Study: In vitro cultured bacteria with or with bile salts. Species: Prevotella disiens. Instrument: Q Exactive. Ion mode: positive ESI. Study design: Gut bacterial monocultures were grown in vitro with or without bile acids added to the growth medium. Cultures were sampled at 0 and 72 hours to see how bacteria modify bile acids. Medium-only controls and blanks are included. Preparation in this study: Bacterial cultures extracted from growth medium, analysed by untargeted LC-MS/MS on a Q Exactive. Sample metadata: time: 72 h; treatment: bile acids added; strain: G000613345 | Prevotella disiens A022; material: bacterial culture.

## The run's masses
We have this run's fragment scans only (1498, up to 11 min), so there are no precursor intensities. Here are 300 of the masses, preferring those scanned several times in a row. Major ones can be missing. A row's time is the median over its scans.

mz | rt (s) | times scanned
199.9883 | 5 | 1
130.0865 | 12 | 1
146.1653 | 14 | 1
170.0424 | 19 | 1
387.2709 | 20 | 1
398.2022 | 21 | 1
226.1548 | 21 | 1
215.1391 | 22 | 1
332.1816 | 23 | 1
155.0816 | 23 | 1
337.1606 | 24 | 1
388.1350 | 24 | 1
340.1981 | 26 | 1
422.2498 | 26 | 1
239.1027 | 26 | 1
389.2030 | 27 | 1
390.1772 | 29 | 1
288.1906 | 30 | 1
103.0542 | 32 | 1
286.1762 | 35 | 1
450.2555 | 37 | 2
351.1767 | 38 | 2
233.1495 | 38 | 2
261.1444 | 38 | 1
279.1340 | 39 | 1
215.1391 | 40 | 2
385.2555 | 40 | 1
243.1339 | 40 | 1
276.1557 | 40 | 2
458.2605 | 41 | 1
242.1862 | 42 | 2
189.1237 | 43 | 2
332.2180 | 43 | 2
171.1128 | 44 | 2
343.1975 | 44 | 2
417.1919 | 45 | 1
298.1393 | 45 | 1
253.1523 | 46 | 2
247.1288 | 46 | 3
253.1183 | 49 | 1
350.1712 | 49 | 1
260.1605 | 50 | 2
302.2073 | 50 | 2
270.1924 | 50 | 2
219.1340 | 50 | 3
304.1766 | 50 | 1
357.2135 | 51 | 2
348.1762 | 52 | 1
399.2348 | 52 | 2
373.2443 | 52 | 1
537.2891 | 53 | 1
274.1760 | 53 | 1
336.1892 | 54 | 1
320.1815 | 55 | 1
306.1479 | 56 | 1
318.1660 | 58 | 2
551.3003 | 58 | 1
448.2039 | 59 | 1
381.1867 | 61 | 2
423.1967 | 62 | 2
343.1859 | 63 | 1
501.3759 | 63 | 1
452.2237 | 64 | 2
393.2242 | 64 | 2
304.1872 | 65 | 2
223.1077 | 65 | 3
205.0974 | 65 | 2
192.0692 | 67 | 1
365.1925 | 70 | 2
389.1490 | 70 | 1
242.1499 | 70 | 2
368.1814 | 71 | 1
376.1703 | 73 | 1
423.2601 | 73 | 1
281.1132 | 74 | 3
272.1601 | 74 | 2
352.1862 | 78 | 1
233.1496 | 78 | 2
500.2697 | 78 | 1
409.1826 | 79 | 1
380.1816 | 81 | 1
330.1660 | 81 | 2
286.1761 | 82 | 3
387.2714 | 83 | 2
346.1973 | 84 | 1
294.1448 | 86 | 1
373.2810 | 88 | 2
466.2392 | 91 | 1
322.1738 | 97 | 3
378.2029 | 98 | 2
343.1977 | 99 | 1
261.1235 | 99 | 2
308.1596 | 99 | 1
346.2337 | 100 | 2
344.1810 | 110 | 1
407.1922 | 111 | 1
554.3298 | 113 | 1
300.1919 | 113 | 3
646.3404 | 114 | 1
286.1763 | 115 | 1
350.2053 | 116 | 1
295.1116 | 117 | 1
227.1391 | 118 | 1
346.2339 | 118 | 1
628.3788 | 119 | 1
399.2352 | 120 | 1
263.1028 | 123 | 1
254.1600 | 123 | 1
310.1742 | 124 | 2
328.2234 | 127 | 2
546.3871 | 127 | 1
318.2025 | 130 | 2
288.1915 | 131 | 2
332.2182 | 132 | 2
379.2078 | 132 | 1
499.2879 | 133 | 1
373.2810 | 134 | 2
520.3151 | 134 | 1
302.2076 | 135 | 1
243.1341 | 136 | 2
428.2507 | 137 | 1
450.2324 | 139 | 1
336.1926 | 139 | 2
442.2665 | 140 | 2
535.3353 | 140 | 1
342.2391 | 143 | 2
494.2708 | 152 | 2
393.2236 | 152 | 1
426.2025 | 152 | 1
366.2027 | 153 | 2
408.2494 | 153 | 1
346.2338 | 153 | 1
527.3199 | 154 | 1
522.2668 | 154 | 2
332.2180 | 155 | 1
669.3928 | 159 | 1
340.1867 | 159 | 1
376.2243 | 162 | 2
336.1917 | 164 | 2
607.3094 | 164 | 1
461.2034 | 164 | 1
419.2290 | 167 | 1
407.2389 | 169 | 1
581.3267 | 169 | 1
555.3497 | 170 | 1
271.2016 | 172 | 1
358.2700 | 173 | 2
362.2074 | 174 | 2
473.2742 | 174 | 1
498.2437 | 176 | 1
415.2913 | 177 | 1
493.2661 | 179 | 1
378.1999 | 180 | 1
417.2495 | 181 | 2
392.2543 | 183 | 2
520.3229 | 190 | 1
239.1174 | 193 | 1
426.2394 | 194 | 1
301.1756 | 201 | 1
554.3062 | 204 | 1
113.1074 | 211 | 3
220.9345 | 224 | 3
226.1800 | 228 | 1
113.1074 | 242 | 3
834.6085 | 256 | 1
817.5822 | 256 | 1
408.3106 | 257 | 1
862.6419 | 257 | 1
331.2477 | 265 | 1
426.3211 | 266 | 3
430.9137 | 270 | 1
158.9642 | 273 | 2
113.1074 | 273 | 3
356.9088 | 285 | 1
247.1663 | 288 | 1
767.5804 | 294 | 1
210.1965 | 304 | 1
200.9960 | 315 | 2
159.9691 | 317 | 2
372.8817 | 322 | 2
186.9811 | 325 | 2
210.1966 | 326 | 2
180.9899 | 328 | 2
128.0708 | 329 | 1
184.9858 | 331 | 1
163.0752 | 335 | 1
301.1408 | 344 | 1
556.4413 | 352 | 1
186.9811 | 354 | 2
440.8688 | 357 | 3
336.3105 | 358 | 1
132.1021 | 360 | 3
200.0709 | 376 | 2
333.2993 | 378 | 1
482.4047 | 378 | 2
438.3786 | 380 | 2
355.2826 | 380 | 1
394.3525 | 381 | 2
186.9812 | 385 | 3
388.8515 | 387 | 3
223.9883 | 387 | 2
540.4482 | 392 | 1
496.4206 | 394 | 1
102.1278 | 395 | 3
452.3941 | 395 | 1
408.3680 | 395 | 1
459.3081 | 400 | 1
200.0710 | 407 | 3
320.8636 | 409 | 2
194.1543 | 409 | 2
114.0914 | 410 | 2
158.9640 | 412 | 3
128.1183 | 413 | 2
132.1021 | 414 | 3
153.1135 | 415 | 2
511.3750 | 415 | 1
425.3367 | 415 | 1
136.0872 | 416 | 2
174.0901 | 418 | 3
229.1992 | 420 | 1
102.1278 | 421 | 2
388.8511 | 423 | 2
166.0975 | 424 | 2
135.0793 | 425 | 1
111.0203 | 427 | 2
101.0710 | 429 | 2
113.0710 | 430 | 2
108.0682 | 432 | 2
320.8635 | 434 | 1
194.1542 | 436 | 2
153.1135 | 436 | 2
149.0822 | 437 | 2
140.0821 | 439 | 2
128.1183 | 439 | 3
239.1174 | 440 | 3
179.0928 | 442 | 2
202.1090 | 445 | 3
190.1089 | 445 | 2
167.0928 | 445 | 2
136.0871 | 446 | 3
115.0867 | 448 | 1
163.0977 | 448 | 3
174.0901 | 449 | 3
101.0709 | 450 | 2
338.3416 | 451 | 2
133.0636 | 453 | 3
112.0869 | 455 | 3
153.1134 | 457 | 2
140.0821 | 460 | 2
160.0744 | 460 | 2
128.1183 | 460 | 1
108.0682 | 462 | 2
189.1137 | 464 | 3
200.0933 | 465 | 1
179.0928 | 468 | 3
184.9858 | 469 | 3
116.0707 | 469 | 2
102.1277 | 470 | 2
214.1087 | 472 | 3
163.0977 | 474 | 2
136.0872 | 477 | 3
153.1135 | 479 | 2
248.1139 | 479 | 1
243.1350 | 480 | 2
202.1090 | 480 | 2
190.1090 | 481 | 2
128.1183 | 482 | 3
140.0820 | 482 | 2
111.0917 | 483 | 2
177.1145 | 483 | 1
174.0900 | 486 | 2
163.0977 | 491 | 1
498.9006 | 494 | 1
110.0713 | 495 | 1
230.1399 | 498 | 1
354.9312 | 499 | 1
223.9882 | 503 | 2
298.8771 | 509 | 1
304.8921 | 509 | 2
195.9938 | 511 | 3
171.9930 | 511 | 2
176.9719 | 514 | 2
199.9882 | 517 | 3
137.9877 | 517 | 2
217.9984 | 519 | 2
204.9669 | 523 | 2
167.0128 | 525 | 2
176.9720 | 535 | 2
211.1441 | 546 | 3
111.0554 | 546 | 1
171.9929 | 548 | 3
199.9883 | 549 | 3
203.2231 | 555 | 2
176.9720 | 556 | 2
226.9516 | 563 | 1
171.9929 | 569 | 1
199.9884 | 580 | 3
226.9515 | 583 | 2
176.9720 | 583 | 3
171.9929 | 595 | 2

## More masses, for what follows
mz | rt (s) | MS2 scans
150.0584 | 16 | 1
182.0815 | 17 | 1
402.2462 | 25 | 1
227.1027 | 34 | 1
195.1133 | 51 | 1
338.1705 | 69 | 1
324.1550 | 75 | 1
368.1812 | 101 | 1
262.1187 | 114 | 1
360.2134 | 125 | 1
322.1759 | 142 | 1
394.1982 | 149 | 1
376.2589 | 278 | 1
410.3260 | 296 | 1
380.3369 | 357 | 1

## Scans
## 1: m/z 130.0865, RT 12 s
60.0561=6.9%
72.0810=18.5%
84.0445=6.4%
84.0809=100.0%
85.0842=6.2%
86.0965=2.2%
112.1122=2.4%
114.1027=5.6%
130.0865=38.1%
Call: [M+H]+ of C6H11NO2; best candidate, uncertain: Pipecolic acid, O=C(O)C1CCCCN1. Class: Carboxylic acids and derivatives.
Peak formulas, by exact mass:
- 72.0810 C4H10N+ (C2H2O2 lost)
- 84.0445 C4H6NO+ (C2H6O lost)
- 84.0809 C5H10N+ (CH2O2 lost)
- 130.0865 C6H12NO2+ (precursor)
Candidates for C6H11NO2 [M+H]+, with the chance of each:
- Pipecolic acid, O=C(O)C1CCCCN1, p=63%
- none of these, p=37%

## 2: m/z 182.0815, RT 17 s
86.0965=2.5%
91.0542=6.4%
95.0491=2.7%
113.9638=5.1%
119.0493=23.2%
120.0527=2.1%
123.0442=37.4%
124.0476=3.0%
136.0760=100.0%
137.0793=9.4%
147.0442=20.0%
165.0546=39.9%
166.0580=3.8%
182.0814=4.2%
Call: [M+H]+ of Tyrosine (C9H11NO3); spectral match. c1cc(CC(N)C(=O)O)ccc1O No standard was run, so an isomer is possible.
Peak formulas, by exact mass:
- 91.0542 C7H7+ (C2H5NO3 lost)
- 95.0491 C6H7O+ (C3H5NO2 lost)
- 119.0493 C8H7O+ (CH5NO2 lost)
- 123.0442 C7H7O2+ (C2H5NO lost)
- 136.0760 C8H10NO+ (CH2O2 lost)
- 147.0442 C9H7O2+ (H2O + NH3 lost)
- 165.0546 C9H9O3+ (NH3 lost)
- 182.0814 C9H12NO3+ (precursor)

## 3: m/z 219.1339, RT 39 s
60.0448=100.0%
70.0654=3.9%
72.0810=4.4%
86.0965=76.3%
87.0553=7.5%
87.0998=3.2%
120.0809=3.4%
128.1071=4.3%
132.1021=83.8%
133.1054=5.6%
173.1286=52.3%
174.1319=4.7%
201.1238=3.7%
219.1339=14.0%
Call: Putatively Serylleucine (C9H18N2O4, [M+H]+): CC(C)CC(NC(=O)C(N)CO)C(=O)O Stereochemistry is not determined.
Peak formulas, by exact mass:
- 60.0448 C2H6NO+ (C7H13NO3 lost)
- 70.0654 C4H8N+ (C5H11NO4 lost)
- 72.0810 C4H10N+ (C5H9NO4 lost)
- 86.0965 C5H12N+ (C4H7NO4 lost)
- 87.0553 C3H7N2O+ (C6H12O3 lost)
- 128.1071 C7H14NO+ (C2H5NO3 lost)
- 132.1021 C6H14NO2+ (C3H5NO2 lost)
- 173.1286 C8H17N2O2+ (CH2O2 lost)
- 201.1238 C9H17N2O3+ (H2O lost)
- 219.1339 C9H19N2O4+ (precursor)

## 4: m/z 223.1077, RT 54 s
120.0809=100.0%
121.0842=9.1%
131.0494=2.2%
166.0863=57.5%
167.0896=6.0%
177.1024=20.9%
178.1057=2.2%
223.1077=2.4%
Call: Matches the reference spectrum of Glycyl-L-phenylalanine. Formula C11H14N2O3, ion [M+H]+, structure NCC(=O)NC(Cc1ccccc1)C(=O)O. Stereochemistry is not determined.
Peak formulas, by exact mass:
- 120.0809 C8H10N+ phenylalanine immonium
- 131.0494 C9H7O+ (C2H8N2O2 lost)
- 166.0863 C9H12NO2+ (C2H3NO lost)
- 177.1024 C10H13N2O+ (CH2O2 lost)
- 223.1077 C11H15N2O3+ (precursor)

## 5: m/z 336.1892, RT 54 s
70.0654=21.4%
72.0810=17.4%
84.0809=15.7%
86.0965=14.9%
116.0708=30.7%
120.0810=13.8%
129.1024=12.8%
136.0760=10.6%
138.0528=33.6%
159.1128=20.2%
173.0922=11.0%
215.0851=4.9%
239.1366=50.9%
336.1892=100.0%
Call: Tentatively Val-Val-Pro, CC(C)C(N)C(=O)NC(C(=O)N1CCCC1C(=O)O)C(C)C or a related isomer (C15H27N3O4, [M+Na]+).
Peak formulas, by exact mass:
- 70.0654 C4H8N+
- 72.0810 C4H10N+
- 84.0809 C5H10N+
- 86.0965 C5H12N+
- 116.0708 C5H10NO2+
- 120.0810 C8H10N+
- 129.1024 C6H13N2O+
- 136.0760 C8H10NO+
- 138.0528 C5H9NNaO2+ (C10H18N2O2 lost)
- 159.1128 C7H15N2O2+ (C8H12NNaO2 lost)
- 173.0922 C7H13N2O3+ (C8H14NNaO lost)
- 239.1366 C10H20N2NaO3+ (C5H7NO lost)
- 336.1892 C15H27N3NaO4+ (precursor)
Candidates for C15H27N3O4 [M+Na]+, with the chance of each:
- Val-Val-Pro, CC(C)C(N)C(=O)NC(C(=O)N1CCCC1C(=O)O)C(C)C, p=35%
- none of these, p=65%

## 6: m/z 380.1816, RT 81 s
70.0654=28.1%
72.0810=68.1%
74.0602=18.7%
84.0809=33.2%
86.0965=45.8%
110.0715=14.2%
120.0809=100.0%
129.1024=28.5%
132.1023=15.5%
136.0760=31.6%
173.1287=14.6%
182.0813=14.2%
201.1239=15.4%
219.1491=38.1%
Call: Tentatively Val-Phe-Asp, CC(C)C(N)C(=O)NC(Cc1ccccc1)C(=O)NC(CC(=O)O)C(=O)O or a related isomer (C18H25N3O6, [M+H]+). Class: Polypeptides.
Peak formulas, by exact mass:
- 70.0654 C4H8N+
- 72.0810 C4H10N+
- 74.0602 C3H8NO+
- 84.0809 C5H10N+
- 86.0965 C5H12N+
- 110.0715 C5H8N3+
- 120.0809 C8H10N+
- 129.1024 C6H13N2O+
- 132.1023 C6H14NO2+
- 136.0760 C8H10NO+
- 173.1287 C8H17N2O2+
- 182.0813 C9H12NO3+ (C9H14N2O3 lost)
- 201.1239 C9H17N2O3+ (C9H9NO3 lost)
- 219.1491 C13H19N2O+ (C5H7NO5 lost)

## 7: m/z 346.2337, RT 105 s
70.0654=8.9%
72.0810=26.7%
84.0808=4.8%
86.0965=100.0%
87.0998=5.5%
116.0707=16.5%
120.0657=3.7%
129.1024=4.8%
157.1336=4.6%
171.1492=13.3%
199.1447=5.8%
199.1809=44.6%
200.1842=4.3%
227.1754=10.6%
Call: Tentatively Leu-Leu-Thr, CC(C)CC(N)C(=O)NC(CC(C)C)C(=O)NC(C(=O)O)C(C)O or a related isomer (C16H31N3O5, [M+H]+).
Peak formulas, by exact mass:
- 70.0654 C4H8N+
- 72.0810 C4H10N+
- 84.0808 C5H10N+
- 86.0965 C5H12N+
- 116.0707 C5H10NO2+
- 129.1024 C6H13N2O+
- 157.1336 C8H17N2O+ (C8H15NO4 lost)
- 171.1492 C9H19N2O+ (C7H13NO4 lost)
- 199.1447 C10H19N2O2+ (C6H13NO3 lost)
- 199.1809 C11H23N2O+ (C5H9NO4 lost)
- 227.1754 C12H23N2O2+ (C4H9NO3 lost)

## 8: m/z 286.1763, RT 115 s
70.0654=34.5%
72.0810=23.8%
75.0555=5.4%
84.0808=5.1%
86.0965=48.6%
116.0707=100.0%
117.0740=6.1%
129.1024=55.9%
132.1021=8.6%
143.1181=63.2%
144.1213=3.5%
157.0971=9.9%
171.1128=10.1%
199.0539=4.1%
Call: Tentatively Gly-Ile-Pro, CCC(C)C(NC(=O)CN)C(=O)N1CCCC1C(=O)O or a related isomer (C13H23N3O4, [M+H]+).
Peak formulas, by exact mass:
- 70.0654 C4H8N+
- 72.0810 C4H10N+
- 75.0555 C2H7N2O+
- 84.0808 C5H10N+
- 86.0965 C5H12N+
- 116.0707 C5H10NO2+ (C8H14N2O2 lost)
- 129.1024 C6H13N2O+ (C7H11NO3 lost)
- 132.1021 C6H14NO2+ (C7H10N2O2 lost)
- 143.1181 C7H15N2O+ (C6H9NO3 lost)
- 157.0971 C7H13N2O2+ (C6H11NO2 lost)
- 171.1128 C8H15N2O2+ (C5H9NO2 lost)

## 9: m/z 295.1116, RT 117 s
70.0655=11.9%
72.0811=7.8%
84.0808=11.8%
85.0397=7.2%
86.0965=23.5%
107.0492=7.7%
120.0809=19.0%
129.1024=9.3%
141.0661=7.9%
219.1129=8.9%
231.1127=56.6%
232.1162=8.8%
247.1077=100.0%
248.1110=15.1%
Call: Tentatively CSCCC1NC(=O)C(Cc2ccc(O)cc2)NC1=O or a related isomer (C14H18N2O3S, [M+H]+).
Peak formulas, by exact mass:
- 70.0655 C4H8N+
- 72.0811 C4H10N+
- 84.0808 C5H10N+
- 85.0397 C3H5N2O+
- 86.0965 C5H12N+
- 107.0492 C7H7O+ (C7H12N2O2S lost)
- 120.0809 C8H10N+ (C6H9NO3S lost)
- 129.1024 C6H13N2O+ (C8H6O2S lost)
- 141.0661 C6H9N2O2+ (C8H10OS lost)
- 219.1129 C12H15N2O2+ (C2H4OS lost)
- 231.1127 C13H15N2O2+ (CH4OS lost)
- 247.1077 C13H15N2O3+ (CH4S lost)

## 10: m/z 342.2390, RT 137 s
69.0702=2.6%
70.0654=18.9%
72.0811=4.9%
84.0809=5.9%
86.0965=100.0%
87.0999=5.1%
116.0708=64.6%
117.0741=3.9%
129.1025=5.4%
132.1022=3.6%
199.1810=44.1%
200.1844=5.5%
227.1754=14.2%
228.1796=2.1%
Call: Tentatively Ile-Ile-Pro, CCC(C)C(N)C(=O)NC(C(=O)N1CCCC1C(=O)O)C(C)CC or a related isomer (C17H31N3O4, [M+H]+). Class: Carboxylic acids and derivatives.
Peak formulas, by exact mass:
- 70.0654 C4H8N+
- 72.0811 C4H10N+
- 84.0809 C5H10N+
- 86.0965 C5H12N+
- 116.0708 C5H10NO2+
- 129.1025 C6H13N2O+
- 199.1810 C11H23N2O+ (C6H9NO3 lost)
- 227.1754 C12H23N2O2+ (C5H9NO2 lost)
Candidates for C17H31N3O4 [M+H]+, with the chance of each:
- Ile-Ile-Pro, CCC(C)C(N)C(=O)NC(C(=O)N1CCCC1C(=O)O)C(C)CC, p=25%
- Ile-Leu-Pro, CCC(C)C(N)C(=O)NC(CC(C)C)C(=O)N1CCCC1C(=O)O, p=8%
- Leu-Ile-Pro, CCC(C)C(NC(=O)C(N)CC(C)C)C(=O)N1CCCC1C(=O)O, p=5%
- Leu-Leu-Pro, CC(C)CC(N)C(=O)NC(CC(C)C)C(=O)N1CCCC1C(=O)O, p=5%
- none of these, p=57%

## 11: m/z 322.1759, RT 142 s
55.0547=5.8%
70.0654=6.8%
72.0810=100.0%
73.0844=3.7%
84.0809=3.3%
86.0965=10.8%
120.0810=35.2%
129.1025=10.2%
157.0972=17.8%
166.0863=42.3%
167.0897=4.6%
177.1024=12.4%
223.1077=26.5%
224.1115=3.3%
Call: Tentatively Val-Gly-Phe, CC(C)C(N)C(=O)NCC(=O)NC(Cc1ccccc1)C(=O)O or a related isomer (C16H23N3O4, [M+H]+). Class: Polypeptides.
Peak formulas, by exact mass:
- 55.0547 C4H7+
- 70.0654 C4H8N+
- 72.0810 C4H10N+
- 86.0965 C5H12N+
- 120.0810 C8H10N+
- 129.1025 C6H13N2O+ (C10H11NO3 lost)
- 157.0972 C7H13N2O2+ (C9H11NO2 lost)
- 166.0863 C9H12NO2+ (C7H12N2O2 lost)
- 177.1024 C10H13N2O+ (C6H11NO3 lost)
- 223.1077 C11H15N2O3+ (C5H9NO lost)

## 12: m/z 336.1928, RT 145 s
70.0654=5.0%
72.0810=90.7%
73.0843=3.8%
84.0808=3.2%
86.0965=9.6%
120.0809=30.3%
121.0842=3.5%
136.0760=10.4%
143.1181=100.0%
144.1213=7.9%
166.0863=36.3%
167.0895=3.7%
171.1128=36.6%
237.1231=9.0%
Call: Tentatively Ala-Val-Phe, CC(N)C(=O)NC(C(=O)NC(Cc1ccccc1)C(=O)O)C(C)C or a related isomer (C17H25N3O4, [M+H]+).
Peak formulas, by exact mass:
- 70.0654 C4H8N+
- 72.0810 C4H10N+
- 86.0965 C5H12N+
- 120.0809 C8H10N+
- 136.0760 C8H10NO+
- 143.1181 C7H15N2O+ (C10H11NO3 lost)
- 166.0863 C9H12NO2+ (C8H14N2O2 lost)
- 171.1128 C8H15N2O2+ (C9H11NO2 lost)
- 237.1231 C12H17N2O3+ (C5H9NO lost)
Candidates for C17H25N3O4 [M+H]+, with the chance of each:
- Ala-Val-Phe, CC(N)C(=O)NC(C(=O)NC(Cc1ccccc1)C(=O)O)C(C)C, p=25%
- Val-Ala-Phe, CC(NC(=O)C(N)C(C)C)C(=O)NC(Cc1ccccc1)C(=O)O, p=7%
- none of these, p=68%

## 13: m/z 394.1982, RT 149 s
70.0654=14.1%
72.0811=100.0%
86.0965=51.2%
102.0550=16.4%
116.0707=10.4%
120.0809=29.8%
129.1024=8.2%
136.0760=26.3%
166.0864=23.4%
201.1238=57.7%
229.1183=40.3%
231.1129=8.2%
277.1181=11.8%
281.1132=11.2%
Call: Tentatively Val-Glu-Phe, CC(C)C(N)C(=O)NC(CCC(=O)O)C(=O)NC(Cc1ccccc1)C(=O)O or a related isomer (C19H27N3O6, [M+H]+).
Peak formulas, by exact mass:
- 70.0654 C4H8N+
- 72.0811 C4H10N+
- 86.0965 C5H12N+
- 102.0550 C4H8NO2+
- 116.0707 C5H10NO2+
- 120.0809 C8H10N+
- 129.1024 C6H13N2O+
- 136.0760 C8H10NO+
- 166.0864 C9H12NO2+
- 201.1238 C9H17N2O3+ (C10H11NO3 lost)
- 229.1183 C10H17N2O4+ (C9H11NO2 lost)
- 231.1129 C13H15N2O2+ (C6H13NO4 lost)
- 277.1181 C14H17N2O4+ (C5H11NO2 lost)
- 281.1132 C13H17N2O5+ (C6H11NO lost)

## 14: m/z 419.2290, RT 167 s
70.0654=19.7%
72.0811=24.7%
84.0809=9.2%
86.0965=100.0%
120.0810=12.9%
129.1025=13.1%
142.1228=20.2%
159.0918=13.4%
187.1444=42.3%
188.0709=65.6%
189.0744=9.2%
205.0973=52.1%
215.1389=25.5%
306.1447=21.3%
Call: Tentatively CCC(C)C(N)C(=O)NC(C(=O)NC(Cc1c[nH]c2ccccc12)C(=O)O)C(C)O or a related isomer (C21H30N4O5, [M+H]+).
Peak formulas, by exact mass:
- 70.0654 C4H8N+
- 72.0811 C4H10N+
- 84.0809 C5H10N+
- 86.0965 C5H12N+
- 120.0810 C8H10N+
- 129.1025 C6H13N2O+
- 142.1228 C8H16NO+
- 159.0918 C10H11N2+
- 187.1444 C9H19N2O2+
- 188.0709 C11H10NO2+
- 205.0973 C11H13N2O2+
- 215.1389 C10H19N2O3+
- 306.1447 C15H20N3O4+ (C6H11NO lost)
Candidates for C21H30N4O5 [M+H]+, with the chance of each:
- CCC(C)C(N)C(=O)NC(C(=O)NC(Cc1c[nH]c2ccccc12)C(=O)O)C(C)O, p=34%
- CCC(C)C(NC(=O)C(N)C(C)O)C(=O)NC(Cc1c[nH]c2ccccc12)C(=O)O, p=3%
- none of these, p=63%

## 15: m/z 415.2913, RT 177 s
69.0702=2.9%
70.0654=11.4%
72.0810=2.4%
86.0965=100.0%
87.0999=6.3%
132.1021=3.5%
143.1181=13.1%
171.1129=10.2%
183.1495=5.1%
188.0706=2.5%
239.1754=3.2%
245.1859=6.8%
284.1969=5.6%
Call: Tentatively CC(C)CC(NC(=O)C(CC(C)C)NC(=O)C(NC(=O)C(C)N)C(C)C)C(=O)O or a related isomer (C20H38N4O5, [M+H]+). Class: Polypeptides.
Peak formulas, by exact mass:
- 70.0654 C4H8N+
- 86.0965 C5H12N+
- 143.1181 C7H15N2O+
- 171.1129 C8H15N2O2+
- 183.1495 C10H19N2O+
- 245.1859 C12H25N2O3+ (C8H14N2O2 lost)
- 284.1969 C14H26N3O3+ (C6H13NO2 lost)

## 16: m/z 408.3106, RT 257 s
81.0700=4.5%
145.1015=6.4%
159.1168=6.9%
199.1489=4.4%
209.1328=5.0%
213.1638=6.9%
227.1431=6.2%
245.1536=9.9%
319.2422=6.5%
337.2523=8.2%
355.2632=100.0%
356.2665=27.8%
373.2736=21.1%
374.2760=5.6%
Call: Tentatively 7alpha-hydroxy-3-oxo-5beta-cholan-24-oate, CC(CCC(=O)O)C1CCC2C3C(O)CC4CC(=O)CCC4(C)C3CCC12C or a related isomer (C24H38O4, [M+NH4]+).
Peak formulas, by exact mass:
- 81.0700 C6H9+
- 145.1015 C11H13+
- 159.1168 C12H15+
- 199.1489 C15H19+
- 209.1328 C16H17+
- 213.1638 C16H21+
- 319.2422 C24H31+
- 337.2523 C24H33O+
- 355.2632 C24H35O2+ (2 H2O + NH3 lost)
- 373.2736 C24H37O3+ (H2O + NH3 lost)

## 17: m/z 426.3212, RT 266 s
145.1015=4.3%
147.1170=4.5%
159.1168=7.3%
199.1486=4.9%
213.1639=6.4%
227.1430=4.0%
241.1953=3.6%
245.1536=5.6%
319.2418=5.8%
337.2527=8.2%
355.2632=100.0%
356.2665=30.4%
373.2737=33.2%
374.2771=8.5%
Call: Level 2: cholic acid | C24H40O5 | [M+NH4]+ | CC(CCC(=O)O)C1CCC2C3C(O)CC4CC(O)CCC4(C)C3CC(O)C12C Stereochemistry is not determined.
Peak formulas, by exact mass:
- 145.1015 C11H13+
- 147.1170 C11H15+
- 159.1168 C12H15+
- 199.1486 C15H19+
- 213.1639 C16H21+
- 227.1430 C16H19O+
- 337.2527 C24H33O+
- 355.2632 C24H35O2+
- 373.2737 C24H37O3+ (2 H2O + NH3 lost)

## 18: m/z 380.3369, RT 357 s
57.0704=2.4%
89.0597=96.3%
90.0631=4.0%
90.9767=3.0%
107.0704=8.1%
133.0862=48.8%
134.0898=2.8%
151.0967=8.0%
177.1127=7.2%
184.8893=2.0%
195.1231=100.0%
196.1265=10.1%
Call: Tentatively 3,6,9,12-Tetraoxatetracosan-1-ol, CCCCCCCCCCCCOCCOCCOCCOCCO or a related isomer (C20H42O5, [M+NH4]+).
Peak formulas, by exact mass:
- 107.0704 C4H11O3+
- 151.0967 C6H15O4+
- 195.1231 C8H19O5+ (C12H27N lost)

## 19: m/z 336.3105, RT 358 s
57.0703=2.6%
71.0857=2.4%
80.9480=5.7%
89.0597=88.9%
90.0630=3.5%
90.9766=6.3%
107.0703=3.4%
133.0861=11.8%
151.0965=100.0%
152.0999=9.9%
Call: [M+NH4]+ of C18H38O4; probably Triethylene Glycol Monododecyl Ether, CCCCCCCCCCCCOCCOCCOCCO or a near isomer. Class: Organooxygen compounds.
Peak formulas, by exact mass:
- 151.0965 C6H15O4+ (C12H27N lost)

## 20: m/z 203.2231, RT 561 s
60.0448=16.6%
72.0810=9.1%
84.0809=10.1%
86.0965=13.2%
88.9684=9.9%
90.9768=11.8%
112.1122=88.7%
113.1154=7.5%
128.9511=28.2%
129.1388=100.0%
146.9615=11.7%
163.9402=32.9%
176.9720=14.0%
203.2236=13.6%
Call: [M+H]+ of C10H26N4, probably Spermine, NCCCNCCCCNCCCN. Much of the strong signal is not assigned to this ion.

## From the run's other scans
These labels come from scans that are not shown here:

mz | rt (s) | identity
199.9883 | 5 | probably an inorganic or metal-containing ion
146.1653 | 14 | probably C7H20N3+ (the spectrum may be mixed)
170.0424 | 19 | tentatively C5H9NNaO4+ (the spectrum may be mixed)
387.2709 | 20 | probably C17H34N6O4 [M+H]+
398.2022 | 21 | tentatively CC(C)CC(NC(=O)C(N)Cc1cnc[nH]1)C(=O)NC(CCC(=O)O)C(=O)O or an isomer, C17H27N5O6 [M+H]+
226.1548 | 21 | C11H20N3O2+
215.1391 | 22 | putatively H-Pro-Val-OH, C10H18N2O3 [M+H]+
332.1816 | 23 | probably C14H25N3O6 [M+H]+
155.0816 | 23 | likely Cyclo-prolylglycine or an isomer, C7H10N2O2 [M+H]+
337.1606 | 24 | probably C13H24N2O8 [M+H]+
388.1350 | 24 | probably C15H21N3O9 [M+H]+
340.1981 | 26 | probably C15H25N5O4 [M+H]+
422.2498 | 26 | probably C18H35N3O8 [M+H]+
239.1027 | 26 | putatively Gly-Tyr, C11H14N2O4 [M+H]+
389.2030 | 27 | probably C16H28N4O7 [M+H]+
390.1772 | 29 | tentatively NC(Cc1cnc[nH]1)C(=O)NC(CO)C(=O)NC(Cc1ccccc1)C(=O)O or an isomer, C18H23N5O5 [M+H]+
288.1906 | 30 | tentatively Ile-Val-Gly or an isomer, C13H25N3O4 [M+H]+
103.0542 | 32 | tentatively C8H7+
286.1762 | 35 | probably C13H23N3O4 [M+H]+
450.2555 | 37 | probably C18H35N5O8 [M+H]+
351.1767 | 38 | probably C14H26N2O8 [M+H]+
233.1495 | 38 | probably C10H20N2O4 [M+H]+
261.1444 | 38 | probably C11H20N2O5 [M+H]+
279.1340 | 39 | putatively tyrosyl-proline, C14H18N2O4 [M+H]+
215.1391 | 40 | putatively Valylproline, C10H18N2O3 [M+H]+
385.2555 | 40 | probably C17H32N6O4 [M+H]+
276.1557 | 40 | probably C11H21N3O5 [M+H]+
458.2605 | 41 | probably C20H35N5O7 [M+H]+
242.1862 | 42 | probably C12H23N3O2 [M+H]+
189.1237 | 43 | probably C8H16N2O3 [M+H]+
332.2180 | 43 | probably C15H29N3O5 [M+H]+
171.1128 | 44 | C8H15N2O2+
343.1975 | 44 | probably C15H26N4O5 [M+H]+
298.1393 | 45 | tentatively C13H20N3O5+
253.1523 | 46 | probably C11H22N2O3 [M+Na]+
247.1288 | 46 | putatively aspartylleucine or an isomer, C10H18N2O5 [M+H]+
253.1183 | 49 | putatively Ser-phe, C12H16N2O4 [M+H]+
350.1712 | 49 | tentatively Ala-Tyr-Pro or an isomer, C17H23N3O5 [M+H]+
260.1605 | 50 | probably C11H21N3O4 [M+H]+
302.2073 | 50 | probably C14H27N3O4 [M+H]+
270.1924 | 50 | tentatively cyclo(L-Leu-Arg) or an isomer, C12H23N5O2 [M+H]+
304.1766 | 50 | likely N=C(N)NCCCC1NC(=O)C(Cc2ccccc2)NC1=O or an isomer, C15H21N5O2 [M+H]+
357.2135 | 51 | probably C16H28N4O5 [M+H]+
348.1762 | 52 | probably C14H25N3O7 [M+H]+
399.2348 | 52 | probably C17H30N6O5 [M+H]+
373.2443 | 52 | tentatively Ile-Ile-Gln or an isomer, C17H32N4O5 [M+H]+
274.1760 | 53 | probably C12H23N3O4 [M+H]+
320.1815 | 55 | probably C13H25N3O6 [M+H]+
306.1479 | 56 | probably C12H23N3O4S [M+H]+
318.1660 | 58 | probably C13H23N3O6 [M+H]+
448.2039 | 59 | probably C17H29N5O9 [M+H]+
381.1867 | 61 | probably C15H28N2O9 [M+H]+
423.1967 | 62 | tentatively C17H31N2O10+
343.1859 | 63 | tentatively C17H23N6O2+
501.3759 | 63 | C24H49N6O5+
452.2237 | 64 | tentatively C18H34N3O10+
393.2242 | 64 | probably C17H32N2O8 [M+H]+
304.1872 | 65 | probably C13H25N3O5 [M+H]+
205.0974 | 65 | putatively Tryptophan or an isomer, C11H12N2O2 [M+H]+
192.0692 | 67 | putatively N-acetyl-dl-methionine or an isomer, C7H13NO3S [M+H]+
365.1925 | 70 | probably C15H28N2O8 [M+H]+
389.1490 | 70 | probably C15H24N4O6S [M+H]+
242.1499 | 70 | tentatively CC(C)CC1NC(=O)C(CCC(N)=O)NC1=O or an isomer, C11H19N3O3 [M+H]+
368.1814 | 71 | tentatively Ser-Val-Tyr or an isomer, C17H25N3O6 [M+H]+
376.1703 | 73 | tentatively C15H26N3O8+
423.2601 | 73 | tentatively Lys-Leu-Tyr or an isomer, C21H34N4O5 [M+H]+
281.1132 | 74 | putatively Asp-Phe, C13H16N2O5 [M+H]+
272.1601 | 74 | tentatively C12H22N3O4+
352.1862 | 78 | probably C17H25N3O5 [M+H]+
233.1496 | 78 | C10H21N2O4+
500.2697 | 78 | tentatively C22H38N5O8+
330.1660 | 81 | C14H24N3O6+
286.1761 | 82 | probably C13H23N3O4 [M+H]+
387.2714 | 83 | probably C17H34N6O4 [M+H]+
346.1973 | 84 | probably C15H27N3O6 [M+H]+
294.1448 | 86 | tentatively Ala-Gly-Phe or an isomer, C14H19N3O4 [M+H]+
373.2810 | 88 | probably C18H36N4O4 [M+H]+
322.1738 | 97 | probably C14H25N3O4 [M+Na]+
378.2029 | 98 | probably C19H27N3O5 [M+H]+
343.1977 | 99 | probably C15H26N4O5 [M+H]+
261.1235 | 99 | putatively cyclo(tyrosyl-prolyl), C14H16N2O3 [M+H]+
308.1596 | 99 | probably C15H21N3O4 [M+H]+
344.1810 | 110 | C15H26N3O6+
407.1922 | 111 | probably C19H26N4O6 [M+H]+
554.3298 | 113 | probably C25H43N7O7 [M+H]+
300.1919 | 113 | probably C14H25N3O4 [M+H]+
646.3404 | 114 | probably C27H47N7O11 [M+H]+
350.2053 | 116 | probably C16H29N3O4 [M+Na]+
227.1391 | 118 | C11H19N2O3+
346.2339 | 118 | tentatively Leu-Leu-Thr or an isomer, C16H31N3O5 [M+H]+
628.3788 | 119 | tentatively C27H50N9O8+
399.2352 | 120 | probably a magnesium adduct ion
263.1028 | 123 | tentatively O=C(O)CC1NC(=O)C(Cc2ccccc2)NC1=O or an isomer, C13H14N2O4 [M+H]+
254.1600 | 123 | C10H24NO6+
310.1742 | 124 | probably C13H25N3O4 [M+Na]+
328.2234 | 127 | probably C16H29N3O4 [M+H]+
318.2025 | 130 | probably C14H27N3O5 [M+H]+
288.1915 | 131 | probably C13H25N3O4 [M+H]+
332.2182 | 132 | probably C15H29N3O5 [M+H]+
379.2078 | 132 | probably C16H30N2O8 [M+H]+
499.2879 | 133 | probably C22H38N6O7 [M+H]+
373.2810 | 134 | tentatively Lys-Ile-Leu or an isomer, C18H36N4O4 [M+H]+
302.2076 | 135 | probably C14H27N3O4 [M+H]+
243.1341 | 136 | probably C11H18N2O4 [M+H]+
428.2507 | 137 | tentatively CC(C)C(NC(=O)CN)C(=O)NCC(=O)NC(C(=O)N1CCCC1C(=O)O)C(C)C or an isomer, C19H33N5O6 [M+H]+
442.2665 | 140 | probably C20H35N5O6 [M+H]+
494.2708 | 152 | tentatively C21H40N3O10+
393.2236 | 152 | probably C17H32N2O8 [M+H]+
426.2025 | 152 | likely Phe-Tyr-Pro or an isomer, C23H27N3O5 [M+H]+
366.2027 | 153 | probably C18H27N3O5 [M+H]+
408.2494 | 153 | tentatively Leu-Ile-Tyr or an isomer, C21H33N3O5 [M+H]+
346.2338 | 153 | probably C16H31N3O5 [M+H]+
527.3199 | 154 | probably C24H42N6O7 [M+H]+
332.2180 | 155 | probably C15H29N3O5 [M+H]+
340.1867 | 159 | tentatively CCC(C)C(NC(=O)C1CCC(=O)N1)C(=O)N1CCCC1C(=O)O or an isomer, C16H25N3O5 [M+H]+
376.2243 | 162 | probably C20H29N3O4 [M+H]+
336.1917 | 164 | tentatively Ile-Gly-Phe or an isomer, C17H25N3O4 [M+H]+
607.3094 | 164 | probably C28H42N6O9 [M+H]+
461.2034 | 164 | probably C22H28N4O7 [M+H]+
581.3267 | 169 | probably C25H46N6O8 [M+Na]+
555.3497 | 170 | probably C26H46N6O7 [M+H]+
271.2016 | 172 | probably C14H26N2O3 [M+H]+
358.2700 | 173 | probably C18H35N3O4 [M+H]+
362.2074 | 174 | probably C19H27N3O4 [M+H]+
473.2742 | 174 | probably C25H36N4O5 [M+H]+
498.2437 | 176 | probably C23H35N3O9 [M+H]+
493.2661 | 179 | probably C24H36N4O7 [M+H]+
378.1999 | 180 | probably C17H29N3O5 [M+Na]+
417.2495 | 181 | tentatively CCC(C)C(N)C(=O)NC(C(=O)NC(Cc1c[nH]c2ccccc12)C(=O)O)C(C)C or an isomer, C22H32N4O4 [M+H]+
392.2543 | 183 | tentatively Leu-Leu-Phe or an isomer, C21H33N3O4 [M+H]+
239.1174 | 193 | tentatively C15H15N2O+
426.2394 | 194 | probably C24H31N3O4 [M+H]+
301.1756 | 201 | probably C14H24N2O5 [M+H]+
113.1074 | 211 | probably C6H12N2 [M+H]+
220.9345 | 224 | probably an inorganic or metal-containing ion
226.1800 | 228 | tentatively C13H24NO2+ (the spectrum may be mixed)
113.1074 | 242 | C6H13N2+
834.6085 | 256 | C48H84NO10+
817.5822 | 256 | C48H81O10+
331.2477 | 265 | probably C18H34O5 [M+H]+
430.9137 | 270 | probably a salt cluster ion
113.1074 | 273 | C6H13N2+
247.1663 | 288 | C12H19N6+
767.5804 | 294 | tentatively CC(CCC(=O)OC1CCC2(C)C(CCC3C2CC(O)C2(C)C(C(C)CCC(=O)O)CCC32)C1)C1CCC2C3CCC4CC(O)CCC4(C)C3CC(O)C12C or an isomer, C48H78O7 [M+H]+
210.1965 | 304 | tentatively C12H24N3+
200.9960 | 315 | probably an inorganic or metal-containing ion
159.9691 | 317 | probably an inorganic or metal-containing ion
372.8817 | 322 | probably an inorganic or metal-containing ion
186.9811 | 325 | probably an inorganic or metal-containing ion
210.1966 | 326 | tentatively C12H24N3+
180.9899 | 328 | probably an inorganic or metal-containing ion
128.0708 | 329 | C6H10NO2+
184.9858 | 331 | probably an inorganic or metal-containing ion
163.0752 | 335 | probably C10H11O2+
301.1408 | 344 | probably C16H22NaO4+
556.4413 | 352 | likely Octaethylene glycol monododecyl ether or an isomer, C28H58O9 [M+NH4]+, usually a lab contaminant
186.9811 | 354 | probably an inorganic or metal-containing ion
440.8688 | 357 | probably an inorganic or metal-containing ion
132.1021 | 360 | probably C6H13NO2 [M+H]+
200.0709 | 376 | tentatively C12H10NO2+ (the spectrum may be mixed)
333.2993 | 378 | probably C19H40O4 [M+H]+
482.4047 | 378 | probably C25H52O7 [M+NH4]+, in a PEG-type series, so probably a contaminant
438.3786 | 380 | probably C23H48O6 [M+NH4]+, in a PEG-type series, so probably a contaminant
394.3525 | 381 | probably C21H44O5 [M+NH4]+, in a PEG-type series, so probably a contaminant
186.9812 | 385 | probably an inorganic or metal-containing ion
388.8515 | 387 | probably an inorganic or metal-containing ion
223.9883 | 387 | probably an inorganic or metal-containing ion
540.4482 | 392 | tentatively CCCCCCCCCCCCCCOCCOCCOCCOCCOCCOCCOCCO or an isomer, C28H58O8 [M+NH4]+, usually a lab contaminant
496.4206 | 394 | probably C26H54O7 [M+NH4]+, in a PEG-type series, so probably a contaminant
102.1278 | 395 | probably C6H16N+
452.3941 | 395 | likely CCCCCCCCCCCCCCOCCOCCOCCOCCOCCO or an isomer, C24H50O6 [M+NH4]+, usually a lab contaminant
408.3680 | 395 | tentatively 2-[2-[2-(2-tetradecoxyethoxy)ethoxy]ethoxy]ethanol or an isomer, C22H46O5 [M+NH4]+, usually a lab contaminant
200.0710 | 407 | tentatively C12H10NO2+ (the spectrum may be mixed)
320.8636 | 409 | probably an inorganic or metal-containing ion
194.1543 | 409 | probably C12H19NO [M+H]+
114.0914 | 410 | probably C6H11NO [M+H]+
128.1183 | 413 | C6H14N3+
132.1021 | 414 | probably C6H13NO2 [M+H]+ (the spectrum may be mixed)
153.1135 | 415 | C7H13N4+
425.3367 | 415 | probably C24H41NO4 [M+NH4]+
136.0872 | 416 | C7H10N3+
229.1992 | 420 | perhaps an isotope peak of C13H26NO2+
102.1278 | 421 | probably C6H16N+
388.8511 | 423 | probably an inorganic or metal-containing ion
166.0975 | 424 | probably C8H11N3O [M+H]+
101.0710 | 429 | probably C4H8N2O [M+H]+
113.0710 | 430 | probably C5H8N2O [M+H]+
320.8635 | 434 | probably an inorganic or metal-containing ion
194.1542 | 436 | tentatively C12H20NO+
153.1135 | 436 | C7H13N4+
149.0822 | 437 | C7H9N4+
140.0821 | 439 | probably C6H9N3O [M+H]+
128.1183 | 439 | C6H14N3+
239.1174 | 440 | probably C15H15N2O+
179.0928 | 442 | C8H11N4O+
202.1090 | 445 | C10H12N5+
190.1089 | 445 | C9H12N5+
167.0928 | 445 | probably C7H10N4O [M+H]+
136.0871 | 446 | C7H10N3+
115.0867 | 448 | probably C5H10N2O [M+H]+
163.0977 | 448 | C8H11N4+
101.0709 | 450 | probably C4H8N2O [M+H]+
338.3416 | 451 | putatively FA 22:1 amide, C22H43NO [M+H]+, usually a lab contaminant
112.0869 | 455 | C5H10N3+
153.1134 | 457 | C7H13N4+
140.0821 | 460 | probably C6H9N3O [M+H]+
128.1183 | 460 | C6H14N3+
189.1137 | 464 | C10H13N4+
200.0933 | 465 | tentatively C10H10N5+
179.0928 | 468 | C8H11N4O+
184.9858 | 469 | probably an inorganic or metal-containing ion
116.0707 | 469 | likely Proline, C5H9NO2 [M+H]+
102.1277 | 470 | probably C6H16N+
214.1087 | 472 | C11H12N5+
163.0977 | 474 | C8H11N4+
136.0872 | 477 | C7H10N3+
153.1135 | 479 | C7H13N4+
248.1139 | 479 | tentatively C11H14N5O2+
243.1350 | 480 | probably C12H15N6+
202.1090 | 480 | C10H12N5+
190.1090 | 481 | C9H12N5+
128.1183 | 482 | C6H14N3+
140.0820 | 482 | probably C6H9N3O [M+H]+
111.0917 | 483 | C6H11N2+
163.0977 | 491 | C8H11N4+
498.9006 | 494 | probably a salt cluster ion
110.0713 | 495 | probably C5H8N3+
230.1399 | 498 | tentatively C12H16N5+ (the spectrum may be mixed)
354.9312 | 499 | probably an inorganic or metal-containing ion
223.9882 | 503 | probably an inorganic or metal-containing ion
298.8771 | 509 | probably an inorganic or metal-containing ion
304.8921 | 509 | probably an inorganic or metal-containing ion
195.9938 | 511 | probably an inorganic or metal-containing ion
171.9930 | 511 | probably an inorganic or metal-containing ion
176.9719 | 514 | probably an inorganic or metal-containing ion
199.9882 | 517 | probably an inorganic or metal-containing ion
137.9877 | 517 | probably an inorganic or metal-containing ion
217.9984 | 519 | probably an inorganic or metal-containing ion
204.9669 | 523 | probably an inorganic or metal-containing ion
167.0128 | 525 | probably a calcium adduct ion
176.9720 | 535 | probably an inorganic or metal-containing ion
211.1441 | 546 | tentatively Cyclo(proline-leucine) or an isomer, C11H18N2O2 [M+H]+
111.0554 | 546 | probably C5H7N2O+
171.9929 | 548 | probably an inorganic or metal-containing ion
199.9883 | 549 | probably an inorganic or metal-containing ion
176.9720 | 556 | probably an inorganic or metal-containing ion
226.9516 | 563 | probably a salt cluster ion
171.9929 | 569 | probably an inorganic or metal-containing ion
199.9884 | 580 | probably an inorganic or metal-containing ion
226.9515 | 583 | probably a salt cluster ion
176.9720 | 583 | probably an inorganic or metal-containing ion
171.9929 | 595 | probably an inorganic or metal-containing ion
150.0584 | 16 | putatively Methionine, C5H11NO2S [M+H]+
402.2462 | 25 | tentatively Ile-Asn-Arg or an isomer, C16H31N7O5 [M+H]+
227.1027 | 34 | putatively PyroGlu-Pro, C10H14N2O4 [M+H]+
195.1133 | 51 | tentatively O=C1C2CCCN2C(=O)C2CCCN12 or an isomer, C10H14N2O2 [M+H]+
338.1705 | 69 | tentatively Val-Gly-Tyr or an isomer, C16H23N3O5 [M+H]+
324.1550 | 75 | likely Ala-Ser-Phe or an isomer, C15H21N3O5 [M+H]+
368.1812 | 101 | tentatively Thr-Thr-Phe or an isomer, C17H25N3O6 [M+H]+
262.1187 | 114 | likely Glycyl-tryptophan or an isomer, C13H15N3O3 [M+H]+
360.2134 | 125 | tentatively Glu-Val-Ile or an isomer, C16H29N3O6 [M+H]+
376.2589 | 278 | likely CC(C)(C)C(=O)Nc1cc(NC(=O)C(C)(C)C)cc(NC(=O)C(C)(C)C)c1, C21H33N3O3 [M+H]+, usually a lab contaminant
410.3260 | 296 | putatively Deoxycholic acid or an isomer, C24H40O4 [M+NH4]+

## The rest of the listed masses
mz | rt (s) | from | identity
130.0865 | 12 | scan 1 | tentatively Pipecolic acid, C6H11NO2 [M+H]+
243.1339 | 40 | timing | probably [M+H-H2O]+ of the molecule that gives 261.1444 (C11H20N2O5)
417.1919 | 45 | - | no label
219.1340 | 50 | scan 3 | putatively Serylleucine or an isomer, C9H18N2O4 [M+H]+
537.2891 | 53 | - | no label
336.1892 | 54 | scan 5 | tentatively Val-Val-Pro or an isomer, C15H27N3O4 [M+Na]+
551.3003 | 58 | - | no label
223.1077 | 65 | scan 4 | putatively Glycyl-L-phenylalanine, C11H14N2O3 [M+H]+
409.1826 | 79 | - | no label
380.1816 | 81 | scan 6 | tentatively Val-Phe-Asp or an isomer, C18H25N3O6 [M+H]+
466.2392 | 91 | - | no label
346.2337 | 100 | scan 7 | tentatively Leu-Leu-Thr or an isomer, C16H31N3O5 [M+H]+
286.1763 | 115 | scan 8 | tentatively Gly-Ile-Pro or an isomer, C13H23N3O4 [M+H]+
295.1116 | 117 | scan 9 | tentatively CSCCC1NC(=O)C(Cc2ccc(O)cc2)NC1=O or an isomer, C14H18N2O3S [M+H]+
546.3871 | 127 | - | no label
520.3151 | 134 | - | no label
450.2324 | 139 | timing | probably [M+Na]+ of the molecule that gives 428.2507 (C19H33N5O6)
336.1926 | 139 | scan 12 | tentatively Ala-Val-Phe or an isomer, C17H25N3O4 [M+H]+
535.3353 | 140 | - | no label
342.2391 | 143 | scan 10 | tentatively Ile-Ile-Pro or an isomer, C17H31N3O4 [M+H]+
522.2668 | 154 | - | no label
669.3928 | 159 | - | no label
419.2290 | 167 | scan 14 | tentatively CCC(C)C(N)C(=O)NC(C(=O)NC(Cc1c[nH]c2ccccc12)C(=O)O)C(C)O or an isomer, C21H30N4O5 [M+H]+
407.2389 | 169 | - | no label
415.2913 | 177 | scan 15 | tentatively CC(C)CC(NC(=O)C(CC(C)C)NC(=O)C(NC(=O)C(C)N)C(C)C)C(=O)O or an isomer, C20H38N4O5 [M+H]+
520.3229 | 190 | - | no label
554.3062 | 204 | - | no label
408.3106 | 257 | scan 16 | tentatively 7alpha-hydroxy-3-oxo-5beta-cholan-24-oate or an isomer, C24H38O4 [M+NH4]+
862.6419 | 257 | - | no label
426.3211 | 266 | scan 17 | putatively cholic acid, C24H40O5 [M+NH4]+
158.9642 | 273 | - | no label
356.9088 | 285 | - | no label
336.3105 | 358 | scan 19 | likely Triethylene Glycol Monododecyl Ether or an isomer, C18H38O4 [M+NH4]+, usually a lab contaminant
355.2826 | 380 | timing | probably [M+Na]+ of the molecule that gives 333.2993 (C19H40O4)
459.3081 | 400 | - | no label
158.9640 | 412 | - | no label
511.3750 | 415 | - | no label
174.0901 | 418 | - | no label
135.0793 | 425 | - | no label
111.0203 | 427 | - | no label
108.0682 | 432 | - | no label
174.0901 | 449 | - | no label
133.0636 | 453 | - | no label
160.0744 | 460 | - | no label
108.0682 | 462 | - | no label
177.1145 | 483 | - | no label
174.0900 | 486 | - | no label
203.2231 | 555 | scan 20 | likely Spermine, C10H26N4 [M+H]+ (the spectrum may be mixed)
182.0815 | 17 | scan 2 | putatively Tyrosine, C9H11NO3 [M+H]+
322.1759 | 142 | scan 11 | tentatively Val-Gly-Phe or an isomer, C16H23N3O4 [M+H]+
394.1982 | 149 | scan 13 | tentatively Val-Glu-Phe or an isomer, C19H27N3O6 [M+H]+
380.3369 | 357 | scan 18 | tentatively 3,6,9,12-Tetraoxatetracosan-1-ol or an isomer, C20H42O5 [M+NH4]+, usually a lab contaminant

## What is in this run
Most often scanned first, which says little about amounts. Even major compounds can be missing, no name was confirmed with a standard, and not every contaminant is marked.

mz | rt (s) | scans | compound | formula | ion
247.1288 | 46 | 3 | putatively aspartylleucine or an isomer | C10H18N2O5 | [M+H]+
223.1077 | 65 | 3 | putatively Glycyl-L-phenylalanine | C11H14N2O3 | [M+H]+
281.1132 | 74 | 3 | putatively Asp-Phe | C13H16N2O5 | [M+H]+
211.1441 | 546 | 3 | tentatively Cyclo(proline-leucine) or an isomer | C11H18N2O2 | [M+H]+
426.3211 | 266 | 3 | putatively cholic acid | C24H40O5 | [M+NH4]+
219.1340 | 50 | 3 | putatively Serylleucine or an isomer | C9H18N2O4 | [M+H]+
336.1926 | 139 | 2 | tentatively Ala-Val-Phe or an isomer | C17H25N3O4 | [M+H]+
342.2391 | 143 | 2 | tentatively Ile-Ile-Pro or an isomer | C17H31N3O4 | [M+H]+
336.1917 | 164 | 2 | tentatively Ile-Gly-Phe or an isomer | C17H25N3O4 | [M+H]+
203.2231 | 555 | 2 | likely Spermine (the spectrum may be mixed) | C10H26N4 | [M+H]+
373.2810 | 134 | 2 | tentatively Lys-Ile-Leu or an isomer | C18H36N4O4 | [M+H]+
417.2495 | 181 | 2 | tentatively CCC(C)C(N)C(=O)NC(C(=O)NC(Cc1c[nH]c2ccccc12)C(=O)O)C(C)C or an isomer | C22H32N4O4 | [M+H]+
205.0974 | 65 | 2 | putatively Tryptophan or an isomer | C11H12N2O2 | [M+H]+
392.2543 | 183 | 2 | tentatively Leu-Leu-Phe or an isomer | C21H33N3O4 | [M+H]+
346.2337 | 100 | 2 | tentatively Leu-Leu-Thr or an isomer | C16H31N3O5 | [M+H]+
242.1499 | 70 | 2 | tentatively CC(C)CC1NC(=O)C(CCC(N)=O)NC1=O or an isomer | C11H19N3O3 | [M+H]+
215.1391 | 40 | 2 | putatively Valylproline | C10H18N2O3 | [M+H]+
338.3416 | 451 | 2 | putatively FA 22:1 amide, usually a lab contaminant | C22H43NO | [M+H]+
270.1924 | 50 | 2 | tentatively cyclo(L-Leu-Arg) or an isomer | C12H23N5O2 | [M+H]+
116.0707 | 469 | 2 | likely Proline | C5H9NO2 | [M+H]+
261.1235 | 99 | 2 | putatively cyclo(tyrosyl-prolyl) | C14H16N2O3 | [M+H]+
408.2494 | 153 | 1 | tentatively Leu-Ile-Tyr or an isomer | C21H33N3O5 | [M+H]+
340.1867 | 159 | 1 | tentatively CCC(C)C(NC(=O)C1CCC(=O)N1)C(=O)N1CCCC1C(=O)O or an isomer | C16H25N3O5 | [M+H]+
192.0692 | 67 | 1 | putatively N-acetyl-dl-methionine or an isomer | C7H13NO3S | [M+H]+
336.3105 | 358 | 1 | likely Triethylene Glycol Monododecyl Ether or an isomer, usually a lab contaminant | C18H38O4 | [M+NH4]+
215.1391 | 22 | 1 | putatively H-Pro-Val-OH | C10H18N2O3 | [M+H]+
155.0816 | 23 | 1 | likely Cyclo-prolylglycine or an isomer | C7H10N2O2 | [M+H]+
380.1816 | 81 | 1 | tentatively Val-Phe-Asp or an isomer | C18H25N3O6 | [M+H]+
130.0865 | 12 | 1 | tentatively Pipecolic acid | C6H11NO2 | [M+H]+
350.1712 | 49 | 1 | tentatively Ala-Tyr-Pro or an isomer | C17H23N3O5 | [M+H]+
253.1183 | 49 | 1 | putatively Ser-phe | C12H16N2O4 | [M+H]+
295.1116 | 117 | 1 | tentatively CSCCC1NC(=O)C(Cc2ccc(O)cc2)NC1=O or an isomer | C14H18N2O3S | [M+H]+
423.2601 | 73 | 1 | tentatively Lys-Leu-Tyr or an isomer | C21H34N4O5 | [M+H]+
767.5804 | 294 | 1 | tentatively CC(CCC(=O)OC1CCC2(C)C(CCC3C2CC(O)C2(C)C(C(C)CCC(=O)O)CCC32)C1)C1CCC2C3CCC4CC(O)CCC4(C)C3CC(O)C12C or an isomer | C48H78O7 | [M+H]+
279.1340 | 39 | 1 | putatively tyrosyl-proline | C14H18N2O4 | [M+H]+
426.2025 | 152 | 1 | likely Phe-Tyr-Pro or an isomer | C23H27N3O5 | [M+H]+
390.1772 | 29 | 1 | tentatively NC(Cc1cnc[nH]1)C(=O)NC(CO)C(=O)NC(Cc1ccccc1)C(=O)O or an isomer | C18H23N5O5 | [M+H]+
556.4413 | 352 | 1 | likely Octaethylene glycol monododecyl ether or an isomer, usually a lab contaminant | C28H58O9 | [M+NH4]+
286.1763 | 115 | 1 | tentatively Gly-Ile-Pro or an isomer | C13H23N3O4 | [M+H]+
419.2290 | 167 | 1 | tentatively CCC(C)C(N)C(=O)NC(C(=O)NC(Cc1c[nH]c2ccccc12)C(=O)O)C(C)O or an isomer | C21H30N4O5 | [M+H]+
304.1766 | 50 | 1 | likely N=C(N)NCCCC1NC(=O)C(Cc2ccccc2)NC1=O or an isomer | C15H21N5O2 | [M+H]+
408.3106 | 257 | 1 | tentatively 7alpha-hydroxy-3-oxo-5beta-cholan-24-oate or an isomer | C24H38O4 | [M+NH4]+
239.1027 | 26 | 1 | putatively Gly-Tyr | C11H14N2O4 | [M+H]+
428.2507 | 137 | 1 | tentatively CC(C)C(NC(=O)CN)C(=O)NCC(=O)NC(C(=O)N1CCCC1C(=O)O)C(C)C or an isomer | C19H33N5O6 | [M+H]+
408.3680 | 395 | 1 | tentatively 2-[2-[2-(2-tetradecoxyethoxy)ethoxy]ethoxy]ethanol or an isomer, usually a lab contaminant | C22H46O5 | [M+NH4]+
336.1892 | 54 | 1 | tentatively Val-Val-Pro or an isomer | C15H27N3O4 | [M+Na]+
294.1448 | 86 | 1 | tentatively Ala-Gly-Phe or an isomer | C14H19N3O4 | [M+H]+
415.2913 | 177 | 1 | tentatively CC(C)CC(NC(=O)C(CC(C)C)NC(=O)C(NC(=O)C(C)N)C(C)C)C(=O)O or an isomer | C20H38N4O5 | [M+H]+
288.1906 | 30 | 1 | tentatively Ile-Val-Gly or an isomer | C13H25N3O4 | [M+H]+
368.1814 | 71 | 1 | tentatively Ser-Val-Tyr or an isomer | C17H25N3O6 | [M+H]+
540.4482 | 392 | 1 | tentatively CCCCCCCCCCCCCCOCCOCCOCCOCCOCCOCCOCCO or an isomer, usually a lab contaminant | C28H58O8 | [M+NH4]+
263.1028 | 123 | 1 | tentatively O=C(O)CC1NC(=O)C(Cc2ccccc2)NC1=O or an isomer | C13H14N2O4 | [M+H]+
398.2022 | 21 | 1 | tentatively CC(C)CC(NC(=O)C(N)Cc1cnc[nH]1)C(=O)NC(CCC(=O)O)C(=O)O or an isomer | C17H27N5O6 | [M+H]+
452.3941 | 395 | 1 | likely CCCCCCCCCCCCCCOCCOCCOCCOCCOCCO or an isomer, usually a lab contaminant | C24H50O6 | [M+NH4]+
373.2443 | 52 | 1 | tentatively Ile-Ile-Gln or an isomer | C17H32N4O5 | [M+H]+
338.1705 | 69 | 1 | tentatively Val-Gly-Tyr or an isomer | C16H23N3O5 | [M+H]+
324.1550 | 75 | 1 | likely Ala-Ser-Phe or an isomer | C15H21N3O5 | [M+H]+
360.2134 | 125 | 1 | tentatively Glu-Val-Ile or an isomer | C16H29N3O6 | [M+H]+
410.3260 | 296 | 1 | putatively Deoxycholic acid or an isomer | C24H40O4 | [M+NH4]+
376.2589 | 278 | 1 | likely CC(C)(C)C(=O)Nc1cc(NC(=O)C(C)(C)C)cc(NC(=O)C(C)(C)C)c1, usually a lab contaminant | C21H33N3O3 | [M+H]+
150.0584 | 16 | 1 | putatively Methionine | C5H11NO2S | [M+H]+
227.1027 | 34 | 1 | putatively PyroGlu-Pro | C10H14N2O4 | [M+H]+
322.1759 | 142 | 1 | tentatively Val-Gly-Phe or an isomer | C16H23N3O4 | [M+H]+
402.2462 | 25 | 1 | tentatively Ile-Asn-Arg or an isomer | C16H31N7O5 | [M+H]+
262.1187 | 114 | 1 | likely Glycyl-tryptophan or an isomer | C13H15N3O3 | [M+H]+
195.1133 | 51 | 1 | tentatively O=C1C2CCCN2C(=O)C2CCCN12 or an isomer | C10H14N2O2 | [M+H]+
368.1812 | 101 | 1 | tentatively Thr-Thr-Phe or an isomer | C17H25N3O6 | [M+H]+
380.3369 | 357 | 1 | tentatively 3,6,9,12-Tetraoxatetracosan-1-ol or an isomer, usually a lab contaminant | C20H42O5 | [M+NH4]+
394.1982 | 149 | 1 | tentatively Val-Glu-Phe or an isomer | C19H27N3O6 | [M+H]+
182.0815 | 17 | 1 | putatively Tyrosine | C9H11NO3 | [M+H]+